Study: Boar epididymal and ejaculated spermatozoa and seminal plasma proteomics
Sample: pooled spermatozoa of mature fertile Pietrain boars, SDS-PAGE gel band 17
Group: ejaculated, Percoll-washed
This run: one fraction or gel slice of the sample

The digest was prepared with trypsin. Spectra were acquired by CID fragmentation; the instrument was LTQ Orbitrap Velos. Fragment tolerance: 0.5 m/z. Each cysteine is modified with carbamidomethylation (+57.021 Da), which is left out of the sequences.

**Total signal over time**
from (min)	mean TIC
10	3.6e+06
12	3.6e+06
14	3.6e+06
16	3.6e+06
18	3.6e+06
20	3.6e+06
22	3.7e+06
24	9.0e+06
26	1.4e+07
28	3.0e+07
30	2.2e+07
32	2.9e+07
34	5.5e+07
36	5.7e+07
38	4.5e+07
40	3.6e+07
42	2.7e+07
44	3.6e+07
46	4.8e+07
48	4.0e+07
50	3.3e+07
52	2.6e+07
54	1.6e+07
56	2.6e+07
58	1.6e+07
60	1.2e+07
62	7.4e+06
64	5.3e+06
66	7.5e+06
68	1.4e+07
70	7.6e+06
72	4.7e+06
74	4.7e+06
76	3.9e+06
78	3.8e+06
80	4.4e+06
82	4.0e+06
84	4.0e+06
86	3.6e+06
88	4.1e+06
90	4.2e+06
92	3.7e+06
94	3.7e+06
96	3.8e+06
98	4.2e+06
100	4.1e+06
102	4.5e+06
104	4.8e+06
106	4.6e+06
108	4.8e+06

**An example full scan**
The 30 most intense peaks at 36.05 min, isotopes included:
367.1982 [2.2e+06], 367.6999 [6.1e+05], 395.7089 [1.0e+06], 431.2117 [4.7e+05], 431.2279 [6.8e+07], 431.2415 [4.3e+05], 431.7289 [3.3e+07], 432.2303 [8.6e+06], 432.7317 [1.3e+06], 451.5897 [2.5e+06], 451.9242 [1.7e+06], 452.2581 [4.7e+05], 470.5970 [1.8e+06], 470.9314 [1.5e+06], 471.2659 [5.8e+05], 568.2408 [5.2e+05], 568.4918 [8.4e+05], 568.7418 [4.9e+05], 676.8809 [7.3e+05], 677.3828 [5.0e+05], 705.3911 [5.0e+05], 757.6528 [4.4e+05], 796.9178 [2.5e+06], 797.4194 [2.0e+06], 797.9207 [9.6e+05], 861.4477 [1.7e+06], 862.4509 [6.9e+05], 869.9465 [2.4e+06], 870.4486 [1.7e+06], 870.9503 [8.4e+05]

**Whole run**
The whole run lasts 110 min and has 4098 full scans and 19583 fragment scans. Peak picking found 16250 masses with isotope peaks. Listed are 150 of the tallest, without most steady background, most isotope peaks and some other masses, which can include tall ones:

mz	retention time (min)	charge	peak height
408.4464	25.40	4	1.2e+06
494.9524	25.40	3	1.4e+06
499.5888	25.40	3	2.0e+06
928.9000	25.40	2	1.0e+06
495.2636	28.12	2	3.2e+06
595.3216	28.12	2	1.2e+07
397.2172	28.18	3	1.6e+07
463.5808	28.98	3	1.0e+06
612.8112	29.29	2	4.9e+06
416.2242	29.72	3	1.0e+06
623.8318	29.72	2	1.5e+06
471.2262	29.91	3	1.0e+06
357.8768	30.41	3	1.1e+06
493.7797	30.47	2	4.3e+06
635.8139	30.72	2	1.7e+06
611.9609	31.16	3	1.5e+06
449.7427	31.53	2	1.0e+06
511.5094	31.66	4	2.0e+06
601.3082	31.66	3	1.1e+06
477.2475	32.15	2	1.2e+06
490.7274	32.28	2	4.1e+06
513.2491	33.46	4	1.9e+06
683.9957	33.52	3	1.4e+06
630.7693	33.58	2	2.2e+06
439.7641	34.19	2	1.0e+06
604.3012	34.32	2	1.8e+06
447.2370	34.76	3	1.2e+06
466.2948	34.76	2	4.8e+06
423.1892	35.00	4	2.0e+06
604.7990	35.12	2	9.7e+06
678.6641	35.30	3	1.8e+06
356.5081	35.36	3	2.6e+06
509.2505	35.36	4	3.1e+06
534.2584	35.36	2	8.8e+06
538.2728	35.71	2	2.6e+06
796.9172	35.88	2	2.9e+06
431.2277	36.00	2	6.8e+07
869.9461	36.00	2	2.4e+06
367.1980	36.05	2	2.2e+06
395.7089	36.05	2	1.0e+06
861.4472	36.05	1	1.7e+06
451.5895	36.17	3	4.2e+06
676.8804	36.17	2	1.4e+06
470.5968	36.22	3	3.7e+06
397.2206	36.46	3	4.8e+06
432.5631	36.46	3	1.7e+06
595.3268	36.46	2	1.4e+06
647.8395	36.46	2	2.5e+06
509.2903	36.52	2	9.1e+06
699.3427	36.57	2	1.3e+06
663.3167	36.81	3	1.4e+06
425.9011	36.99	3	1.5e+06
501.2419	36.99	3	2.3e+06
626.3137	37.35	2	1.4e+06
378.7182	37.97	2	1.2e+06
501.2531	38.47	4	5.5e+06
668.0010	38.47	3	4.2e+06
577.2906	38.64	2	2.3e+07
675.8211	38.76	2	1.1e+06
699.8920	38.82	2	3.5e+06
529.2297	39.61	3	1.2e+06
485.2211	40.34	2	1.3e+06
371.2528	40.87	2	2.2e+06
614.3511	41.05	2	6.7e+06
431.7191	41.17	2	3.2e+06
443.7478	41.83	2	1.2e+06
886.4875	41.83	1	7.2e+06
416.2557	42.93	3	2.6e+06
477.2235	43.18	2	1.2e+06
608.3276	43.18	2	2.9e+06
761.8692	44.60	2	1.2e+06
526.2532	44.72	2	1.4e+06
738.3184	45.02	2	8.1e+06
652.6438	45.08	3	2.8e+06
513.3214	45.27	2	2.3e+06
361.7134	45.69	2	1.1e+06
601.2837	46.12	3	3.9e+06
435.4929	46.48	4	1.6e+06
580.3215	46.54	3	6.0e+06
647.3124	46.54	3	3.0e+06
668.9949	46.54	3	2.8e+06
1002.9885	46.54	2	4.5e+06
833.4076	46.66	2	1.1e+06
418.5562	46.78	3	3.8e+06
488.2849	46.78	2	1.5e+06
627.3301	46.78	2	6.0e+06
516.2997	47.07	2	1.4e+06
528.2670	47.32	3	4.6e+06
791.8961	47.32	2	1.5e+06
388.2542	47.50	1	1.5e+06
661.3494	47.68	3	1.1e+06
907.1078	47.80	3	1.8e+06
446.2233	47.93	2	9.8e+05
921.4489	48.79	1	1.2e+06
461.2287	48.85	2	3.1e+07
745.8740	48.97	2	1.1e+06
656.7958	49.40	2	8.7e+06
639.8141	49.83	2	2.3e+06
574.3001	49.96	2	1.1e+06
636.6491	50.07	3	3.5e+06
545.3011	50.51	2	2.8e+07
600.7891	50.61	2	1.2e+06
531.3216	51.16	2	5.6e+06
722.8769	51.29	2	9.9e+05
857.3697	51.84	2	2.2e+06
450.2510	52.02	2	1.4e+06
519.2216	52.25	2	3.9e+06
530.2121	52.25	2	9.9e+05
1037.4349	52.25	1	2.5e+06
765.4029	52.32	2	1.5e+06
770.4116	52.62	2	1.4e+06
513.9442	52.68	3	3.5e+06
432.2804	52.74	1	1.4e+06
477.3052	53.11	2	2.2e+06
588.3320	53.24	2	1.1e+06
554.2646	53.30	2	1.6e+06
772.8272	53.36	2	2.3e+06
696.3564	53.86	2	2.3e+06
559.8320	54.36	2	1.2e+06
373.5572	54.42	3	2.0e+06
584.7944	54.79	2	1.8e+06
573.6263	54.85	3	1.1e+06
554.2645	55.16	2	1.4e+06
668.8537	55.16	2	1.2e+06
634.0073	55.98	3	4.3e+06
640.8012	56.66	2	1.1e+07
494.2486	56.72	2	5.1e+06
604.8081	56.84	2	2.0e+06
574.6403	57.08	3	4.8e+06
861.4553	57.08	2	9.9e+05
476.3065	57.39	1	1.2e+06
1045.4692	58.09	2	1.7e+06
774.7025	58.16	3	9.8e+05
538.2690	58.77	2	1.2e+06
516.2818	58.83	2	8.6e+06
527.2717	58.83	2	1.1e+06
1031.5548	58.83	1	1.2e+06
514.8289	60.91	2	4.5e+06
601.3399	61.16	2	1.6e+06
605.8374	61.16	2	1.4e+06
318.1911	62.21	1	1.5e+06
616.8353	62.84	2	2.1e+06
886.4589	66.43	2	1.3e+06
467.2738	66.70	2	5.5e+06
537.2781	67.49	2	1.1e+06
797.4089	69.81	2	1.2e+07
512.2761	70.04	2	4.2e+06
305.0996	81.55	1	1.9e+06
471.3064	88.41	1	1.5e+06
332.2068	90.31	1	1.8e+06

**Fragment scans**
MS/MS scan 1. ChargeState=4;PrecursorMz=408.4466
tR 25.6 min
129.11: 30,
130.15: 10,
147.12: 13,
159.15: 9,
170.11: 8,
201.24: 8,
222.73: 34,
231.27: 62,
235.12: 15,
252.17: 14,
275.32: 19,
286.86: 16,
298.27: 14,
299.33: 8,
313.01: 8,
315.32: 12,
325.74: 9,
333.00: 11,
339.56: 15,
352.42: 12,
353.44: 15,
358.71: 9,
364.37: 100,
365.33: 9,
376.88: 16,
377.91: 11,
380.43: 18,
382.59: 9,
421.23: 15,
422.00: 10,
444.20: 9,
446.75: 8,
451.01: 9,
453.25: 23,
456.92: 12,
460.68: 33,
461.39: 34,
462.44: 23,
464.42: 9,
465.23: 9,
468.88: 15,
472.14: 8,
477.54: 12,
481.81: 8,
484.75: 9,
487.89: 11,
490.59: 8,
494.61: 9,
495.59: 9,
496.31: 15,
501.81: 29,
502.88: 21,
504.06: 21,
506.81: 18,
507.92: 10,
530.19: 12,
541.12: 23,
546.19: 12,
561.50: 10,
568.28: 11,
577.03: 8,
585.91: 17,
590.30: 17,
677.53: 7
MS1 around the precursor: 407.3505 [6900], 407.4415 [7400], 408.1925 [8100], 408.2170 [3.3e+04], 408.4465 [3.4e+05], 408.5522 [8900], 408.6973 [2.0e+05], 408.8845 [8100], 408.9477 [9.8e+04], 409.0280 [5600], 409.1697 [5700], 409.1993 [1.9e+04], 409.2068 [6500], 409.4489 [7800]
Fragment assignments:
- y1, 147.12
- y2, 275.32
- y3, 461.39
- y3(2+), 231.27
- y4, 590.30
- y5, 677.53
- y11(3+), 460.68
- b2, 252.17
- b4, 541.12
- b7(2+), 421.23
- b10(2+), 585.91
- y1-H2O, 129.11
- b10-H2O(2+), 577.03
- y7(2+) or b11(3+), 453.25
- Imm-W, 159.15
Proposed sequence: NHCEGKDLSEWKK (99%)
Source protein: Lysozyme-like protein 1 (LOC100517051, A0A8D0UA14)

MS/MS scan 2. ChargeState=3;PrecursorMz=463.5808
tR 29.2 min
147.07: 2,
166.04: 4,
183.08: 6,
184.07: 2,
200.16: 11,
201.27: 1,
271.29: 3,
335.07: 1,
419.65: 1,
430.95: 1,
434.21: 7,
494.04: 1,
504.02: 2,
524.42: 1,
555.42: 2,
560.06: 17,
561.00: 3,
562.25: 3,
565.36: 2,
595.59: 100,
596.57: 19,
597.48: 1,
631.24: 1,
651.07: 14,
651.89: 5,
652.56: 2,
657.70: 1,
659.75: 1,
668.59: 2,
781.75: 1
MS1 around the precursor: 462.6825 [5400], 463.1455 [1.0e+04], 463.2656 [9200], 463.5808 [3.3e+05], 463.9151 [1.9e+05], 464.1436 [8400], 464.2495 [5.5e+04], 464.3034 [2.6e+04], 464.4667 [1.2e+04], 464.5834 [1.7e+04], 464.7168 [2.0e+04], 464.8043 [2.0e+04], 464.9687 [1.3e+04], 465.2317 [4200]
Fragment assignments:
- y11(2+), 560.06
- y12(2+), 595.59
- b2, 200.16
- b3, 271.29
- b2-NH3, 183.08
Proposed sequence: AQAARPGGDTIFGK (99%)
Source protein: HIT domain-containing protein (A0A4X1ULA3)

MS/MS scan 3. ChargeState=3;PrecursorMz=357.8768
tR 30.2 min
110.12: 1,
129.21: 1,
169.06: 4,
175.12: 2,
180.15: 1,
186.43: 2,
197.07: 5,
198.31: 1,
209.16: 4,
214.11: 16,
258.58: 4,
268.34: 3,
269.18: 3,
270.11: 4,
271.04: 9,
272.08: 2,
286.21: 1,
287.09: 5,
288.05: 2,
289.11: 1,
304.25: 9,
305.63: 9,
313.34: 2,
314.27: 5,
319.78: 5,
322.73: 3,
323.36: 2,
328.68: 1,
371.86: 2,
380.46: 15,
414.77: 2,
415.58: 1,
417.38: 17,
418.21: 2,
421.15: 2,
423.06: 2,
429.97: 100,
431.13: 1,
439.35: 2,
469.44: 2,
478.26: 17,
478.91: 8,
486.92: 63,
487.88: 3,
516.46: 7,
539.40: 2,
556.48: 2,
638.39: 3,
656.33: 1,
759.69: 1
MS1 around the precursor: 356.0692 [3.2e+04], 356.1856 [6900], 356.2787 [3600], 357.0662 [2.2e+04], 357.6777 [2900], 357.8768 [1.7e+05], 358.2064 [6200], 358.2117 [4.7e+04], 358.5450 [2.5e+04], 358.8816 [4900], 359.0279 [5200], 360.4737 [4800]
Fragment assignments:
- y1, 175.12
- y2, 304.25
- y3, 417.38
- y4, 516.46
- y5(2+), 322.73
- y6(2+), 380.46
- y7(2+), 429.97
- y8(2+), 486.92
- b2, 214.11
- b5-NH3, 539.40
- b6-NH3, 638.39
- y8-H2O(2+) or y8-NH3(2+), 478.26
- y3 M+1, 418.21
Proposed sequence: VNVDKVLER (99%)
Source protein: Vesicle associated membrane protein 3 (VAMP3, A0A287BEC7)

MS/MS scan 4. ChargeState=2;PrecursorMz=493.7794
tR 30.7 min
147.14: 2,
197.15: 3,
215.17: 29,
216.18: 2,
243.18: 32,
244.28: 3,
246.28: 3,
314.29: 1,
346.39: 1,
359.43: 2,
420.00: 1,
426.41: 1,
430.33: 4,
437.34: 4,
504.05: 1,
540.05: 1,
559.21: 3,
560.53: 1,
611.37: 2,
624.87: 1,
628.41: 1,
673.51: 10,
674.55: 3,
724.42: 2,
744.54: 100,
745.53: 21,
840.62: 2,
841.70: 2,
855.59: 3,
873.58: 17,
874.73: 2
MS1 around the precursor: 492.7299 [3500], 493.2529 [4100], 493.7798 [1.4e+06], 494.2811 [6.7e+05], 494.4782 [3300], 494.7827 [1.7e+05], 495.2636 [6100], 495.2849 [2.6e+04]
Fragment assignments:
- y1, 147.14
- y2, 246.28
- y3, 359.43
- y4, 430.33
- y6, 673.51
- y7, 744.54
- y8, 873.58
- y8(2+), 437.34
- b2, 243.18
- b6, 628.41
- b8, 840.62
- y8-H2O, 855.59
- b7-NH3, 724.42
- a2, 215.17
- y6 M+1, 674.55
- y7 M+1, 745.53
- b8 M+1, 841.70
- y8 M+1, 874.73
Proposed sequence: IEANEALVK (99%)
Source protein: ATP synthase F(1) complex subunit delta, mitochondrial (A0A8D1ULM4)

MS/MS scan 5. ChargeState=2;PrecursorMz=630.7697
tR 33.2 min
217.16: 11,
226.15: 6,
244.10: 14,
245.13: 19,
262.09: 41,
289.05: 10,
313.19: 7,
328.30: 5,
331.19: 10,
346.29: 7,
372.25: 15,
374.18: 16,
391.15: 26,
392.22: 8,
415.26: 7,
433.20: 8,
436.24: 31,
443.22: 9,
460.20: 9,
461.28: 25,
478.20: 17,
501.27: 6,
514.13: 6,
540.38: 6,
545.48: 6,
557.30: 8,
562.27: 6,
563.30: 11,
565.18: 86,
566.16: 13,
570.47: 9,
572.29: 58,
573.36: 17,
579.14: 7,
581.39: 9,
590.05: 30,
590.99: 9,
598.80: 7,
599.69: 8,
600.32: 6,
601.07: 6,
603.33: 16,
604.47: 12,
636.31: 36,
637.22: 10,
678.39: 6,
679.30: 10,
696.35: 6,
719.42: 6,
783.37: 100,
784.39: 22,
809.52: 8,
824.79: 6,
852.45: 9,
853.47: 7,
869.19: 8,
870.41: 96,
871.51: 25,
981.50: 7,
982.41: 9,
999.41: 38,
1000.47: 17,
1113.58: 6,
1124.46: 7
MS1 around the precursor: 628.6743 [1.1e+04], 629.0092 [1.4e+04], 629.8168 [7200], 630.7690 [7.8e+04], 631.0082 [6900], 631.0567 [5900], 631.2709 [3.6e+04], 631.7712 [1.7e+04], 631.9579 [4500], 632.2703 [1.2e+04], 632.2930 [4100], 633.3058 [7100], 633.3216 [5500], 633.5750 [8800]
Fragment assignments:
- y2, 289.05
- y3, 436.24
- y4, 565.18
- y5, 636.31
- y6, 783.37
- y7, 870.41
- y8, 999.41
- y9, 1113.58
- y9(2+), 557.30
- b2, 262.09
- b3, 391.15
- b4, 478.20
- b6, 696.35
- y7-H2O, 852.45
- y8-H2O, 981.50
- y8-NH3, 982.41
- b2-H2O, 244.10
- b2-NH3, 245.13
- b3-NH3, 374.18
- b4-H2O, 460.20
- b4-NH3, 461.28
- b6-H2O, 678.39
- b6-NH3, 679.30
- y4 M+1, 566.16
- y5 M+1, 637.22
- y6 M+1, 784.39
- y7 M+1, 871.51
- y8 M+1, 1000.47
Proposed sequence: FNESFAEM[Oxidation]NR (99%)
Source protein: Cytochrome c oxidase subunit 4 (COX4I1, A0A5G2QPD2)

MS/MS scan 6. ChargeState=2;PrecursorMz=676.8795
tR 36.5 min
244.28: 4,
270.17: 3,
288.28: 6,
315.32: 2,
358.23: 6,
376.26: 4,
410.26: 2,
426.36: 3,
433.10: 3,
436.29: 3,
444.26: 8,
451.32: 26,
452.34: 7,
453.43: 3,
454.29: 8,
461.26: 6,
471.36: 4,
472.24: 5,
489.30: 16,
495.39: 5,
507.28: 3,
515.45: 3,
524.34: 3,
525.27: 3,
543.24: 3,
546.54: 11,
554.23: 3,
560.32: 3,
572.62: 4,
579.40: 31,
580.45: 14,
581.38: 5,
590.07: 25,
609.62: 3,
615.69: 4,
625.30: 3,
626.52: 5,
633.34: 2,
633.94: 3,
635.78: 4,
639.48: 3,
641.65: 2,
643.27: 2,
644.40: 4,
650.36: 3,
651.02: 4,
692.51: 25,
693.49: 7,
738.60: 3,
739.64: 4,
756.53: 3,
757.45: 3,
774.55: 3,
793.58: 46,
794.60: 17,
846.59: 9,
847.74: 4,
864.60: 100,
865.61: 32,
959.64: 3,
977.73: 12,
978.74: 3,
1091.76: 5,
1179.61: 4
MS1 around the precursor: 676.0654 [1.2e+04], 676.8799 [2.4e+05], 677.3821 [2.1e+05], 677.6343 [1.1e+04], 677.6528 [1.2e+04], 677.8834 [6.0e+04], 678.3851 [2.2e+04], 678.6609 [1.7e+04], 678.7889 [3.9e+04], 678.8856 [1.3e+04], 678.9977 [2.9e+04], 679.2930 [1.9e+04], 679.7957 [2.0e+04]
Fragment assignments:
- y2, 288.28
- y3, 451.32
- y4, 579.40
- y5, 692.51
- y6, 793.58
- y7, 864.60
- y8, 977.73
- y9, 1091.76
- y9(2+), 546.54
- b4, 376.26
- b5, 489.30
- b6, 560.32
- b8, 774.55
- y7-H2O, 846.59
- y8-H2O, 959.64
- b3-H2O, 244.28
- b4-H2O, 358.23
- b5-H2O, 471.36
- b5-NH3, 472.24
- b6-NH3, 543.24
- b7-H2O, 643.27
- b7-NH3, 644.40
- b8-H2O, 756.53
- a5, 461.26
- y10(2+) or b11(2+), 590.07
- y3 M+1, 452.34
- y4 M+1, 580.45
- y5 M+1, 693.49
- y6 M+1, 794.60
- y7-H2O M+1, 847.74
- y7 M+1, 865.61
- y8 M+1, 978.74
Proposed sequence: SSSNIATIKYLR (99%)
Source protein: Carbohydrate-binding protein AWN (P26776)

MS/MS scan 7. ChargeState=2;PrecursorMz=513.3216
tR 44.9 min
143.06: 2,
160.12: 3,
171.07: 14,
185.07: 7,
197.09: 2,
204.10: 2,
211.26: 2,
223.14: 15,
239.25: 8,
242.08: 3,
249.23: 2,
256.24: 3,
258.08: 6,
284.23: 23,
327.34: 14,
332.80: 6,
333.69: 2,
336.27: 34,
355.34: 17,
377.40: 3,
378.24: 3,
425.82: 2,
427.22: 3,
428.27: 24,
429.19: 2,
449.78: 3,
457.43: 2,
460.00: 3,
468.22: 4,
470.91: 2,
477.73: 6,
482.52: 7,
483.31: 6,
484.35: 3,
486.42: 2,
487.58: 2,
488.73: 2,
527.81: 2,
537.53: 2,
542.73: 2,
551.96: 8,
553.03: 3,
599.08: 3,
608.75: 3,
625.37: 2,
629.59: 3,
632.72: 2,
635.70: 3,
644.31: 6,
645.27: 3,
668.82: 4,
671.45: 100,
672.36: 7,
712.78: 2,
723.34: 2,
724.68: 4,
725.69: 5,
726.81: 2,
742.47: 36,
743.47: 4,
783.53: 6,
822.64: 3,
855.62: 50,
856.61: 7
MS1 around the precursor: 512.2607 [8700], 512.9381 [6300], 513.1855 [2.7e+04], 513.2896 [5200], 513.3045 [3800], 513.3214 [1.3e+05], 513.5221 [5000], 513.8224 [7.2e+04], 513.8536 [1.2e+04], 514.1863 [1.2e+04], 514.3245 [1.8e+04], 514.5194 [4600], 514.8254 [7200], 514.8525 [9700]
Fragment assignments:
- y2, 204.10
- y7, 671.45
- y7(2+), 336.27
- y8, 742.47
- y9, 855.62
- y9(2+), 428.27
- b2, 171.07
- b3, 284.23
- b4, 355.34
- b9, 822.64
- a2, 143.06
- a3, 256.24
- a4 or y7-H2O(2+), 327.34
- y7 M+1, 672.36
- y8 M+1, 743.47
- y9 M+1, 856.61
Proposed sequence: AVIAPSALVGK (99%)
Source protein: NADH dehydrogenase [ubiquinone] 1 beta subcomplex subunit 11, mitochondrial (NDUFB11, A0A8D0MYP2)

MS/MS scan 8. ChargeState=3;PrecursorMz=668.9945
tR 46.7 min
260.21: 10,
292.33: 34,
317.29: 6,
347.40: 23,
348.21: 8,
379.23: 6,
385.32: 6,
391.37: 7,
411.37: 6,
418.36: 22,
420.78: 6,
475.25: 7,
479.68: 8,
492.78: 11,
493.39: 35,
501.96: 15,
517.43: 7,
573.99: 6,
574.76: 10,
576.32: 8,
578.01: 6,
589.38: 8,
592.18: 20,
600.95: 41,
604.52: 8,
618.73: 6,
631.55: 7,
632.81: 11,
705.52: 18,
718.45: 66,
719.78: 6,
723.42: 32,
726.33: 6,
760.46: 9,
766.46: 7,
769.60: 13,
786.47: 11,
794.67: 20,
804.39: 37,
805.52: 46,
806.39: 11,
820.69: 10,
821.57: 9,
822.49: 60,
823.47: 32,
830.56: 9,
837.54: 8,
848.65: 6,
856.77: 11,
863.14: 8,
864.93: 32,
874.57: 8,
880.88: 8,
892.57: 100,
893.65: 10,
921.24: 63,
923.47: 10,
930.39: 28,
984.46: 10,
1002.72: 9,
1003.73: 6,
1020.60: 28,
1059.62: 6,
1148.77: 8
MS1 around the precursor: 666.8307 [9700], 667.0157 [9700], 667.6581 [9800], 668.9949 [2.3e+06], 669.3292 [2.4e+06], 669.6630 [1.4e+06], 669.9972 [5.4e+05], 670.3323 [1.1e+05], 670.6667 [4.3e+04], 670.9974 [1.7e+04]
Fragment assignments:
- y3, 347.40
- y4, 418.36
- y5, 517.43
- y6, 631.55
- y7, 718.45
- y8, 805.52
- y9, 892.57
- y10, 1020.60
- b2, 260.21
- b3, 317.29
- b5, 475.25
- b6, 576.32
- b7, 723.42
- b8, 822.49
- b9(2+), 493.39
- b11(2+), 600.95
- b15(2+), 794.67
- b17(2+), 880.88
- b18(2+), 930.39
- y9-H2O, 874.57
- y10-H2O(2+), 501.96
- b8-H2O, 804.39
- b18-H2O(2+), 921.24
- y8 M+1, 806.39
- b8 M+1, 823.47
- y9 M+1, 893.65
Proposed sequence: VCGGTTFVYQSSSNVATVK (99%)
Source protein: a variant or close relative of Carbohydrate-binding protein AQN-3 (P24020)

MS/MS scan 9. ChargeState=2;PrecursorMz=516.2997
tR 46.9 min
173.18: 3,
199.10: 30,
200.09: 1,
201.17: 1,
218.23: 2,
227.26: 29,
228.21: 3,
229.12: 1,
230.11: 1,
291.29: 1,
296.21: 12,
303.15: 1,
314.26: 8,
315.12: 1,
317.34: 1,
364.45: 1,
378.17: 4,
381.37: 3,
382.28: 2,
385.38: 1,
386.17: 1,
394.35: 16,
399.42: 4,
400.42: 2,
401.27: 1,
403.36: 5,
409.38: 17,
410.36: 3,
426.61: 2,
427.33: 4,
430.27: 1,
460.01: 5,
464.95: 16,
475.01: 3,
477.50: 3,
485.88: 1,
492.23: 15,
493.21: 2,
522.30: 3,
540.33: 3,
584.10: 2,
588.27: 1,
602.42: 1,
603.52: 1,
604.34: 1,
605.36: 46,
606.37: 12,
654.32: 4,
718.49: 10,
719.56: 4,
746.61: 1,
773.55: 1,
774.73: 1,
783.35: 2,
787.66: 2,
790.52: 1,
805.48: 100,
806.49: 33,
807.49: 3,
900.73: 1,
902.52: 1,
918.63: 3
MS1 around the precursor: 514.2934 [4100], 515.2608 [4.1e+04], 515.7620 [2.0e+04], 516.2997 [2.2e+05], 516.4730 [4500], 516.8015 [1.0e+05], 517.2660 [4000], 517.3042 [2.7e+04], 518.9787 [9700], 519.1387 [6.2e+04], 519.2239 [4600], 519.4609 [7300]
Fragment assignments:
- y3, 378.17
- y4, 492.23
- y5, 605.36
- y6, 718.49
- y7, 805.48
- y7(2+), 403.36
- y8, 918.63
- y8(2+), 460.01
- b2, 227.26
- b3, 314.26
- b4, 427.33
- b5, 540.33
- b6, 654.32
- y7-H2O(2+), 394.35
- b3-H2O, 296.21
- b4-H2O, 409.38
- b5-H2O, 522.30
- a2, 199.10
- a4, 399.42
- y4 M+1, 493.21
- y5 M+1, 606.37
- y6 M+1, 719.56
- y7 M+1, 806.49
Proposed sequence: LLSIINCAK (99%)
Source protein: Lysozyme like 6 (LYZL6, A0A8D0MBH6)

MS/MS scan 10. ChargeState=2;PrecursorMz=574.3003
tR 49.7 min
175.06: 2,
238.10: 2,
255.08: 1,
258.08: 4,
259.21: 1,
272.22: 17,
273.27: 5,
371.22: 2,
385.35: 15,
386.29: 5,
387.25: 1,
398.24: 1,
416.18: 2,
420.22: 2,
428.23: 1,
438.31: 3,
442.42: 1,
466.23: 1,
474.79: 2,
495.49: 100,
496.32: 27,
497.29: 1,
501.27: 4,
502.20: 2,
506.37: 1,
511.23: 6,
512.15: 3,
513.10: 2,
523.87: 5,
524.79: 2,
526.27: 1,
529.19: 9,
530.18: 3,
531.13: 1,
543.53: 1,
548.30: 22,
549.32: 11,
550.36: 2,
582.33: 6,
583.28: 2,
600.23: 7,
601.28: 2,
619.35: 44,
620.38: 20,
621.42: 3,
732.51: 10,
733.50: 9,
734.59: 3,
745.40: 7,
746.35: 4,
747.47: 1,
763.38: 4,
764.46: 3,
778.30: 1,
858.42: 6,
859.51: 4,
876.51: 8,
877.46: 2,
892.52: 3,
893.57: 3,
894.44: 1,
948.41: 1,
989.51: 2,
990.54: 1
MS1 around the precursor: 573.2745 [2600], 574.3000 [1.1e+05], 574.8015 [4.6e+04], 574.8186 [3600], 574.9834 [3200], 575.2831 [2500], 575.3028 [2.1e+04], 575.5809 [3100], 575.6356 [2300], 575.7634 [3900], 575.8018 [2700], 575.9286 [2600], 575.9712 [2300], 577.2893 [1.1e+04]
Fragment assignments:
- y2, 272.22
- y3, 385.35
- y4, 548.30
- y5, 619.35
- y6, 732.51
- y7, 892.52
- y8(2+), 495.49
- y9(2+), 523.87
- b5, 529.19
- b6, 600.23
- b7, 763.38
- b8, 876.51
- b3-H2O, 238.10
- b5-H2O, 511.23
- b6-H2O, 582.33
- b7-H2O, 745.40
- b8-H2O, 858.42
- a5, 501.27
- y3 M+1, 386.29
- b5 M+1, 530.18
- b6-H2O M+1, 583.28
- b6 M+1, 601.28
- y5 M+1, 620.38
- b8 M+1, 877.46
Proposed sequence: TGPCLAYLPR (99%)
Source protein: BPTI/Kunitz inhibitor domain-containing protein (A0A8D0XGH9)

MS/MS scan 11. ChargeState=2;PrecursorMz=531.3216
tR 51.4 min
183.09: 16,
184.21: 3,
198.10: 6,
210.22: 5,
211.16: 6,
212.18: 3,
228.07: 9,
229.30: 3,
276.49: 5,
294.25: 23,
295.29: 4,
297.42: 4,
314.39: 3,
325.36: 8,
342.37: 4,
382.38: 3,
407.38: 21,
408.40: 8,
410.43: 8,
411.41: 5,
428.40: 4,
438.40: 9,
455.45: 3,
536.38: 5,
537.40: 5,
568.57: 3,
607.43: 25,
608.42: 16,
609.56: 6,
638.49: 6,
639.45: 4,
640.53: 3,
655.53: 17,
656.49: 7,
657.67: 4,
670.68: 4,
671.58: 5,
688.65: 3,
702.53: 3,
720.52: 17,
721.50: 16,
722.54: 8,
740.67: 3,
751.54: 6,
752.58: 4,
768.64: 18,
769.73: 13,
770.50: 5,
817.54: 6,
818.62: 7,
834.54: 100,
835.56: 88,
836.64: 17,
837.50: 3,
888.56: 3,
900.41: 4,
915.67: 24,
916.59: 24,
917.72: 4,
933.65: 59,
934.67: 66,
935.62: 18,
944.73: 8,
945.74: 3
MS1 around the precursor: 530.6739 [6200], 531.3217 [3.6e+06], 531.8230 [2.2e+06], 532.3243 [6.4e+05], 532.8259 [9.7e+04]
Fragment assignments:
- y2, 294.25
- y3, 407.38
- y4, 536.38
- y5, 607.43
- y6, 720.52
- y7, 834.54
- y8, 933.65
- b3, 342.37
- b4, 455.45
- b6, 655.53
- b7, 768.64
- b8, 915.67
- y6-H2O, 702.53
- y7-NH3, 817.54
- b2-H2O, 210.22
- b2-NH3, 211.16
- b3-NH3, 325.36
- b4-NH3, 438.40
- b6-NH3, 638.49
- b7-NH3, 751.54
- a3, 314.39
- b6 M+1, 656.49
Proposed sequence: KVNLAELFK (99%)
Source protein: Peroxiredoxin-5 (PRDX5, A0A8D1M4N8)

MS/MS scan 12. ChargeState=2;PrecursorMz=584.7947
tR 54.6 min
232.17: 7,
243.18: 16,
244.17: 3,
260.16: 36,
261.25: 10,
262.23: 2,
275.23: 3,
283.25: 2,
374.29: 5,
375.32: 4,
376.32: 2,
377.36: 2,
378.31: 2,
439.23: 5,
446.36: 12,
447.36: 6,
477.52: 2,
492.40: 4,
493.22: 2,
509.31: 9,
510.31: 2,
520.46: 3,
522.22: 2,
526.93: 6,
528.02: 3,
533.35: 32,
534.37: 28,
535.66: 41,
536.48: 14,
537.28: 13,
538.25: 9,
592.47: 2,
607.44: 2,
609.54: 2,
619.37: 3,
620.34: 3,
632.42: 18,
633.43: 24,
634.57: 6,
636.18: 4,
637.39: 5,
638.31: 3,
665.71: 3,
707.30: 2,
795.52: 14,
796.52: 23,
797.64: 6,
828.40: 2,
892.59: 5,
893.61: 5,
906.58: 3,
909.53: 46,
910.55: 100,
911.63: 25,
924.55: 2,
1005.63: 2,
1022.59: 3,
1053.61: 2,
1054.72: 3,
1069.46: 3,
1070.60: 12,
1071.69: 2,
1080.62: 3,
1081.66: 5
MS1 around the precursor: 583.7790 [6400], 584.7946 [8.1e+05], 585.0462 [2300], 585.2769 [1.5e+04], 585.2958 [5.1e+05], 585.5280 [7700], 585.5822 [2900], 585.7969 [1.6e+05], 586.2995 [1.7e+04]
Fragment assignments:
- y3, 446.36
- y4, 533.35
- y5, 632.42
- y6, 795.52
- y7, 909.53
- y8, 1069.46
- y8(2+), 535.66
- b3, 374.29
- b4, 537.28
- b5, 636.18
- b8, 1022.59
- y2-NH3, 243.18
- b5-NH3, 619.37
- a2, 232.17
- a4, 509.31
- b2 or y2, 260.16
Proposed sequence: VCNYVSWIK (99%)
Source protein: Serine protease 1 (PRSS1, P00760, Bos taurus), a common contaminant

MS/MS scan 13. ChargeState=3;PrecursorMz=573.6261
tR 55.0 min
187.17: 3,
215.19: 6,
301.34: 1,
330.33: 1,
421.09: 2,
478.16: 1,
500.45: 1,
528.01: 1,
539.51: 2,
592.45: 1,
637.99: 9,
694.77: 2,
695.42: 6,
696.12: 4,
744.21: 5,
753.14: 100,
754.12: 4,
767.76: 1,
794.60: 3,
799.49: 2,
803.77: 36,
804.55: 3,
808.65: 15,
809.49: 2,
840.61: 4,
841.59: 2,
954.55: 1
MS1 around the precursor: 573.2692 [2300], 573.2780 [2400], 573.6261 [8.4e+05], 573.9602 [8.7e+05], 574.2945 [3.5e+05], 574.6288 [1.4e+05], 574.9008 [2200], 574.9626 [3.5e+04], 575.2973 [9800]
Fragment assignments:
- y3, 301.34
- y5, 592.45
- y7, 840.61
- y11(2+), 637.99
- y12(2+), 695.42
- y13(2+), 753.14
- y14(2+), 803.77
- b3, 330.33
- y13-H2O(2+), 744.21
- y14-H2O(2+), 794.60
- a2, 187.17
- y7 M+1, 841.59
Proposed sequence: LTDDYGTIFTYKGPK (99%)
Source protein: Major seminal plasma glycoprotein PSP-I (P35495)

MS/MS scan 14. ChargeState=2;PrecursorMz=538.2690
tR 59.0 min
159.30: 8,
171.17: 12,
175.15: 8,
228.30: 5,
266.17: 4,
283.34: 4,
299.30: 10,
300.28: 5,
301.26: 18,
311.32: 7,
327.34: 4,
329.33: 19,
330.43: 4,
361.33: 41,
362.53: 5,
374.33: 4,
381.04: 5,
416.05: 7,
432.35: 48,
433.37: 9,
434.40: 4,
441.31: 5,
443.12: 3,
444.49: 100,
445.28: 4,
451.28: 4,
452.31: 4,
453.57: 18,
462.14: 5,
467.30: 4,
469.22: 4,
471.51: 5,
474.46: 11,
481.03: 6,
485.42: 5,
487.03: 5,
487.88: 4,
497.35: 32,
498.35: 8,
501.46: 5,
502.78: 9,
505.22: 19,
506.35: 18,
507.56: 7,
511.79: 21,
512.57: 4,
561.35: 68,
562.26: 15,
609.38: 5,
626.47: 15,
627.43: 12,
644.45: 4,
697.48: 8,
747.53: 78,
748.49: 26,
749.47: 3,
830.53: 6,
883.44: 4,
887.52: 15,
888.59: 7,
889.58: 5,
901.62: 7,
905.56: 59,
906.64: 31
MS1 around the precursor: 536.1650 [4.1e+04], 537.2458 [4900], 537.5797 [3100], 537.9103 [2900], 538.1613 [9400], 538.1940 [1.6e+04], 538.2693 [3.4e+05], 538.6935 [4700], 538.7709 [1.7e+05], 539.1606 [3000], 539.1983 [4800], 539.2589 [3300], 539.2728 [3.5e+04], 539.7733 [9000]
Fragment assignments:
- y1, 175.15
- y2, 361.33
- y3, 432.35
- y4, 561.35
- y5, 747.53
- y5(2+), 374.33
- y7, 905.56
- y7(2+), 453.57
- b2, 171.17
- b3, 228.30
- b4, 329.33
- b6, 644.45
- b8, 901.62
- y6-H2O, 830.53
- y7-H2O, 887.52
- y7-H2O(2+), 444.49
- b4-H2O, 311.32
- b5-H2O, 497.35
- b6-H2O, 626.47
- b7-H2O, 697.48
- b8-H2O, 883.44
- a4, 301.26
- Imm-W, 159.30
- y3 M+1, 433.37
- b5-H2O M+1, 498.35
- y4 M+1, 562.26
- y5 M+1, 748.49
- y7 M+1, 906.64
Proposed sequence: GLGTWEAWR (99%)
Source protein: Sperm acrosome membrane-associated protein 3 (SPACA3, A0A8D0NQ40)

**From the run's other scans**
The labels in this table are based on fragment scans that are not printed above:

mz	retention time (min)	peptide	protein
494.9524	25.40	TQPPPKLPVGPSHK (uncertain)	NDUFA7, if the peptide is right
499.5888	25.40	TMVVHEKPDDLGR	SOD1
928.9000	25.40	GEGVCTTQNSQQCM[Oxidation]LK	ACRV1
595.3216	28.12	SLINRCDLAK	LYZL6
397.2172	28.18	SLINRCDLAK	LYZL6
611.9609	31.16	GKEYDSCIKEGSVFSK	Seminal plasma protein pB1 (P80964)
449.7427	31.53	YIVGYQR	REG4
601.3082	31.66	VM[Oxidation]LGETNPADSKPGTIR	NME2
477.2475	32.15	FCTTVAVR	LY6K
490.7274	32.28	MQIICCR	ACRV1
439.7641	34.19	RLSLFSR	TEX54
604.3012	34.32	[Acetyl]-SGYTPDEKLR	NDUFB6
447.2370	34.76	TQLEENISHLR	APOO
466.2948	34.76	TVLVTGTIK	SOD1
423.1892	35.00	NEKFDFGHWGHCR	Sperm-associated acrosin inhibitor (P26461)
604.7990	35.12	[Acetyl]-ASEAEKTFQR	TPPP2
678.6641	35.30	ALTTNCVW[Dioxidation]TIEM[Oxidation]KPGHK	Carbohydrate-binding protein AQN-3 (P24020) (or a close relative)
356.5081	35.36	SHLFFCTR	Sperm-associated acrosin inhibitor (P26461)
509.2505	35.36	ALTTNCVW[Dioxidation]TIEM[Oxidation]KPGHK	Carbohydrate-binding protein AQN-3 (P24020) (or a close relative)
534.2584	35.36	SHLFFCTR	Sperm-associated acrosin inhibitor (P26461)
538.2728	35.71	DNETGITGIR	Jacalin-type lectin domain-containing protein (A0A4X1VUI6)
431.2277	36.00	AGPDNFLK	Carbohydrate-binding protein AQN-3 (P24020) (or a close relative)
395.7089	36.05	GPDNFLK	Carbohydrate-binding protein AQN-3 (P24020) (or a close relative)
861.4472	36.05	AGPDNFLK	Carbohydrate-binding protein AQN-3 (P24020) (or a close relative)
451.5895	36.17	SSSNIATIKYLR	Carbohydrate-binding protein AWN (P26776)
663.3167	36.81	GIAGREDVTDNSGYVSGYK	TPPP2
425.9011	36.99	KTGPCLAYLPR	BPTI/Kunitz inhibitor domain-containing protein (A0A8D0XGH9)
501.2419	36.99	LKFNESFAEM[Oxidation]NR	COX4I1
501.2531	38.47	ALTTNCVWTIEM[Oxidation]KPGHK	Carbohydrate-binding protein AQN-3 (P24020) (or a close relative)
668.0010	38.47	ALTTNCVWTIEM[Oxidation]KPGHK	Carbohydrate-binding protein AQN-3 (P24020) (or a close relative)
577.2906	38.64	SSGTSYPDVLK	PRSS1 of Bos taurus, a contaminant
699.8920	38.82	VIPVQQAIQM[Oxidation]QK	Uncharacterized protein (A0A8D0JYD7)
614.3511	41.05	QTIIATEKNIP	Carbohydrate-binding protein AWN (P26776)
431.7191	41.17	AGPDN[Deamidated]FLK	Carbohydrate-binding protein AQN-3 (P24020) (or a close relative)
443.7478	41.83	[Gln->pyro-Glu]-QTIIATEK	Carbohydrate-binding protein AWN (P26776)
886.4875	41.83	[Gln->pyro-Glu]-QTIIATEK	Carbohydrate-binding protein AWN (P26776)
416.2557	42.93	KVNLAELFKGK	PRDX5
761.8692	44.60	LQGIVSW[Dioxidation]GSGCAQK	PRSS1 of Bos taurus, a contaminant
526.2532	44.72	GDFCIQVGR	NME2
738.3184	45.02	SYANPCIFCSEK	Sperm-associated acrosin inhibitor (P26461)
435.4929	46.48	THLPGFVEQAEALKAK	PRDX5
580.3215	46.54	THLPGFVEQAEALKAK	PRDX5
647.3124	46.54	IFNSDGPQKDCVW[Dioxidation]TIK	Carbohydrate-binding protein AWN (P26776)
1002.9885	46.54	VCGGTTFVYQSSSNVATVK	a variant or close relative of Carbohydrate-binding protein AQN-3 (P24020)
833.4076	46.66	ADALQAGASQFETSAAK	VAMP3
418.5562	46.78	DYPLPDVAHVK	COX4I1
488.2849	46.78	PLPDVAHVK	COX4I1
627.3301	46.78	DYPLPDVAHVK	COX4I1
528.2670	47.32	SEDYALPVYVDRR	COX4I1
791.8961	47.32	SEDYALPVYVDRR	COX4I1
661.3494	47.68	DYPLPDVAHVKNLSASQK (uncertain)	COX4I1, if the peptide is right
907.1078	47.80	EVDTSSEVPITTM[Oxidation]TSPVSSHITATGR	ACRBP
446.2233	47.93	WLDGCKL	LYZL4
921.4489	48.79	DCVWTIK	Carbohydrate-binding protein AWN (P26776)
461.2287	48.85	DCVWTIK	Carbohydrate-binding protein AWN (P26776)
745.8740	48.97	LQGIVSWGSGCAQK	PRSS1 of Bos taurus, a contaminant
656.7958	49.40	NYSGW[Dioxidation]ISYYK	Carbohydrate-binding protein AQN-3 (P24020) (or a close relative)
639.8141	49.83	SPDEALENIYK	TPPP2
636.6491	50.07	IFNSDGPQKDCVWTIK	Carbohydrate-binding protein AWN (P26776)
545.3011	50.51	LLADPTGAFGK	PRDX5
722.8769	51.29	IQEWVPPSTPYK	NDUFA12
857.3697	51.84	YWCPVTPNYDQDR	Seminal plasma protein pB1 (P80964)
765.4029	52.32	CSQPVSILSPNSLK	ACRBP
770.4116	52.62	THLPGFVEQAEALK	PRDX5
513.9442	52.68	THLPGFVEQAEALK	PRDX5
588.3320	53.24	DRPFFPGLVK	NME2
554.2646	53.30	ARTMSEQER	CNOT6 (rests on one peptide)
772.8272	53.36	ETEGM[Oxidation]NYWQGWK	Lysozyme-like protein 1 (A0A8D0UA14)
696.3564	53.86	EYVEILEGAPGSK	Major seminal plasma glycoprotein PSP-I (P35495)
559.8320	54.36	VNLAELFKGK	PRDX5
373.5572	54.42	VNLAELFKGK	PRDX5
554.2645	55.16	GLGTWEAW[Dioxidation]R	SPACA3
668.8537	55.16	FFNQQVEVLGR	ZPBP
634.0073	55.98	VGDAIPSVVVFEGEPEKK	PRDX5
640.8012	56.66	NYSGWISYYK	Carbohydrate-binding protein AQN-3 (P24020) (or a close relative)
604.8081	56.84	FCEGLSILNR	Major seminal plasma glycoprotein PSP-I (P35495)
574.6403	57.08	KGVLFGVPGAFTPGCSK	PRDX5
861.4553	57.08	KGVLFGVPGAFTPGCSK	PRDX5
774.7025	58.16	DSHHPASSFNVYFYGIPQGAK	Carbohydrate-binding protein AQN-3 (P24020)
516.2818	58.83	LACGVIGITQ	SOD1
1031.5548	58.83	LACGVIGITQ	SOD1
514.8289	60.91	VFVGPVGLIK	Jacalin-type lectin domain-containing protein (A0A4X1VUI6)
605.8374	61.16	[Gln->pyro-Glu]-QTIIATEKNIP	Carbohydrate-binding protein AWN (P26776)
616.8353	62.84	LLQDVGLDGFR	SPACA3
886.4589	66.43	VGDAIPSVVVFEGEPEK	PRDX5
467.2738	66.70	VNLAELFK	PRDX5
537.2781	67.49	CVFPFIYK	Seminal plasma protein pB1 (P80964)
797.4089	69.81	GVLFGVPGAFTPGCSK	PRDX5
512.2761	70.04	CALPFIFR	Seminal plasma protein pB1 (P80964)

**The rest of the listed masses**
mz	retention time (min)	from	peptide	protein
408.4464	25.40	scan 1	NHCEGKDLSEWKK	Lysozyme-like protein 1 (A0A8D0UA14)
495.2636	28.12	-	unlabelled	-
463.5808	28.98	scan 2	AQAARPGGDTIFGK	HIT domain-containing protein (A0A4X1ULA3)
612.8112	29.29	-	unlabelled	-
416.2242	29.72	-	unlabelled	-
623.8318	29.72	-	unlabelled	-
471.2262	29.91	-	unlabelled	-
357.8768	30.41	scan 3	VNVDKVLER	VAMP3
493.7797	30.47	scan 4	IEANEALVK	ATP synthase F(1) complex subunit delta, mitochondrial (A0A8D1ULM4)
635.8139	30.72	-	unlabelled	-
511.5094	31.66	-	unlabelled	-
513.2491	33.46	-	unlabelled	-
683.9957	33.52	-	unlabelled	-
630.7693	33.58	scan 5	FNESFAEM[Oxidation]NR	COX4I1
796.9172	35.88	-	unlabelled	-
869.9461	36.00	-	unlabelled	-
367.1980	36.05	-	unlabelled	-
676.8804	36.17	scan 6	SSSNIATIKYLR	Carbohydrate-binding protein AWN (P26776)
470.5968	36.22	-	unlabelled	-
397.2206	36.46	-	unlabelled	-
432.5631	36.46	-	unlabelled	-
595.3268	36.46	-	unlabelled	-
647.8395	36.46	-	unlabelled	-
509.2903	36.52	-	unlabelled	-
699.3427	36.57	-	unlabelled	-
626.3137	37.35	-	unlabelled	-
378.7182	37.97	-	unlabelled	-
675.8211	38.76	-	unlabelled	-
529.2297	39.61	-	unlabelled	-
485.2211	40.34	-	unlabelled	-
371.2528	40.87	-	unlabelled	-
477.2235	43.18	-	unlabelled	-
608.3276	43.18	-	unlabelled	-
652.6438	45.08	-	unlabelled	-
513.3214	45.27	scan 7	AVIAPSALVGK	NDUFB11
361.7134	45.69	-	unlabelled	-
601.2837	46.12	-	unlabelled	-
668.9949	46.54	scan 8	VCGGTTFVYQSSSNVATVK	a variant or close relative of Carbohydrate-binding protein AQN-3 (P24020)
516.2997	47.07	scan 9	LLSIINCAK	LYZL6
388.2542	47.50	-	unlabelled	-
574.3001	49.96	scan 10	TGPCLAYLPR	BPTI/Kunitz inhibitor domain-containing protein (A0A8D0XGH9)
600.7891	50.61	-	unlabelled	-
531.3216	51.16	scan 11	KVNLAELFK	PRDX5
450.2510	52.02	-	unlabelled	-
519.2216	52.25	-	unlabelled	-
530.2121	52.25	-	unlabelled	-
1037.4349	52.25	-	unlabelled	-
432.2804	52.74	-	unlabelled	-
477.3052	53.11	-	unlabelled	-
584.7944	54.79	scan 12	VCNYVSWIK	PRSS1 of Bos taurus, a contaminant
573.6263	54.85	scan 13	LTDDYGTIFTYKGPK	Major seminal plasma glycoprotein PSP-I (P35495)
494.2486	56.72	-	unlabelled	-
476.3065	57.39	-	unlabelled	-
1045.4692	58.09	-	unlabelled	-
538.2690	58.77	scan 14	GLGTWEAWR	SPACA3
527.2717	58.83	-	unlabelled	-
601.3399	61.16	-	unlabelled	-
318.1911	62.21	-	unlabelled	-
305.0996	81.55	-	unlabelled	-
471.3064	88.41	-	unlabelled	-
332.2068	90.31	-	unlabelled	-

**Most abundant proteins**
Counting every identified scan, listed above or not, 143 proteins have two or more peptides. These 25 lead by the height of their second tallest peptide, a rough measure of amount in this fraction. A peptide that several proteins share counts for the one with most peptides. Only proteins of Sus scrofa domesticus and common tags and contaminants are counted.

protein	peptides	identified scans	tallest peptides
Peroxiredoxin-5 (PRDX5, A0A8D1M4N8)	29	466	2.8e+07 1.2e+07 1.1e+07
Carbohydrate-binding protein AQN-3 (P24020)	22	267	6.8e+07 1.1e+07 5.5e+06
Sperm-associated acrosin inhibitor (P26461)	12	95	8.8e+06 8.1e+06 2.0e+06
Carbohydrate-binding protein AWN (P26776)	21	195	3.1e+07 6.7e+06 4.2e+06
Cytochrome c oxidase subunit 4 (COX4I1, A0A5G2QPD2)	17	142	9.1e+06 6.0e+06 4.6e+06
Superoxide dismutase [Cu-Zn] (SOD1, P04178)	13	84	8.6e+06 4.8e+06 2.0e+06
Jacalin-type lectin domain-containing protein (A0A4X1VUI6)	6	53	4.5e+06 2.6e+06 9.2e+05
Tubulin polymerization promoting protein family member 2 (TPPP2, A0A8D0QLY7)	18	112	9.7e+06 2.3e+06 1.4e+06
Seminal plasma protein pB1 (P80964)	8	72	4.2e+06 2.2e+06 1.5e+06
Major seminal plasma glycoprotein PSP-I (P35495)	15	126	2.3e+06 2.0e+06 1.1e+06
Serine protease 1 (PRSS1, P00760, Bos taurus), a common contaminant	11	77	2.3e+07 1.8e+06 1.2e+06
Acrosin-binding protein (ACRBP, Q29016)	20	106	1.8e+06 1.5e+06 8.7e+05
Nucleoside diphosphate kinase B (NME2, Q2EN76)	13	79	2.4e+06 1.4e+06 1.3e+06
Sperm acrosome membrane-associated protein 3 (SPACA3, A0A8D0NQ40)	9	61	2.1e+06 1.4e+06 6.6e+05
Lysozyme like 6 (LYZL6, A0A8D0MBH6)	10	41	1.6e+07 1.4e+06 8.7e+05
Lysozyme-like protein 1 (LOC100517051, A0A8D0UA14)	12	94	2.3e+06 1.2e+06 8.3e+05
BPTI/Kunitz inhibitor domain-containing protein (A0A8D0XGH9)	8	59	1.5e+06 1.1e+06 4.6e+05
Vesicle associated membrane protein 3 (VAMP3, A0A287BEC7)	5	58	1.8e+06 1.1e+06 1.1e+06
Acrosomal vesicle protein 1 (ACRV1, D3K5J6)	6	79	4.1e+06 1.0e+06 6.4e+05
NADH dehydrogenase [ubiquinone] 1 alpha subcomplex subunit 12 (NDUFA12, A0A4X1SJF2)	15	76	1.6e+06 9.9e+05 8.0e+05
NADH dehydrogenase [ubiquinone] 1 alpha subcomplex subunit 7 (NDUFA7, A0A8W4F7N8)	5	28	1.4e+06 8.0e+05 7.3e+05
MICOS complex subunit (APOO, A0A8D1MC70)	4	24	1.2e+06 6.5e+05 5.2e+04
ATP synthase F(1) complex subunit delta, mitochondrial (A0A8D1ULM4)	4	21	4.3e+06 5.9e+05 4.9e+05
Cytochrome c oxidase subunit 5B, mitochondrial (COX5B, Q5S3G4)	8	37	7.5e+05 5.5e+05 5.3e+05
Major seminal plasma glycoprotein PSP-II (P35496)	2	14	5.3e+05 5.2e+05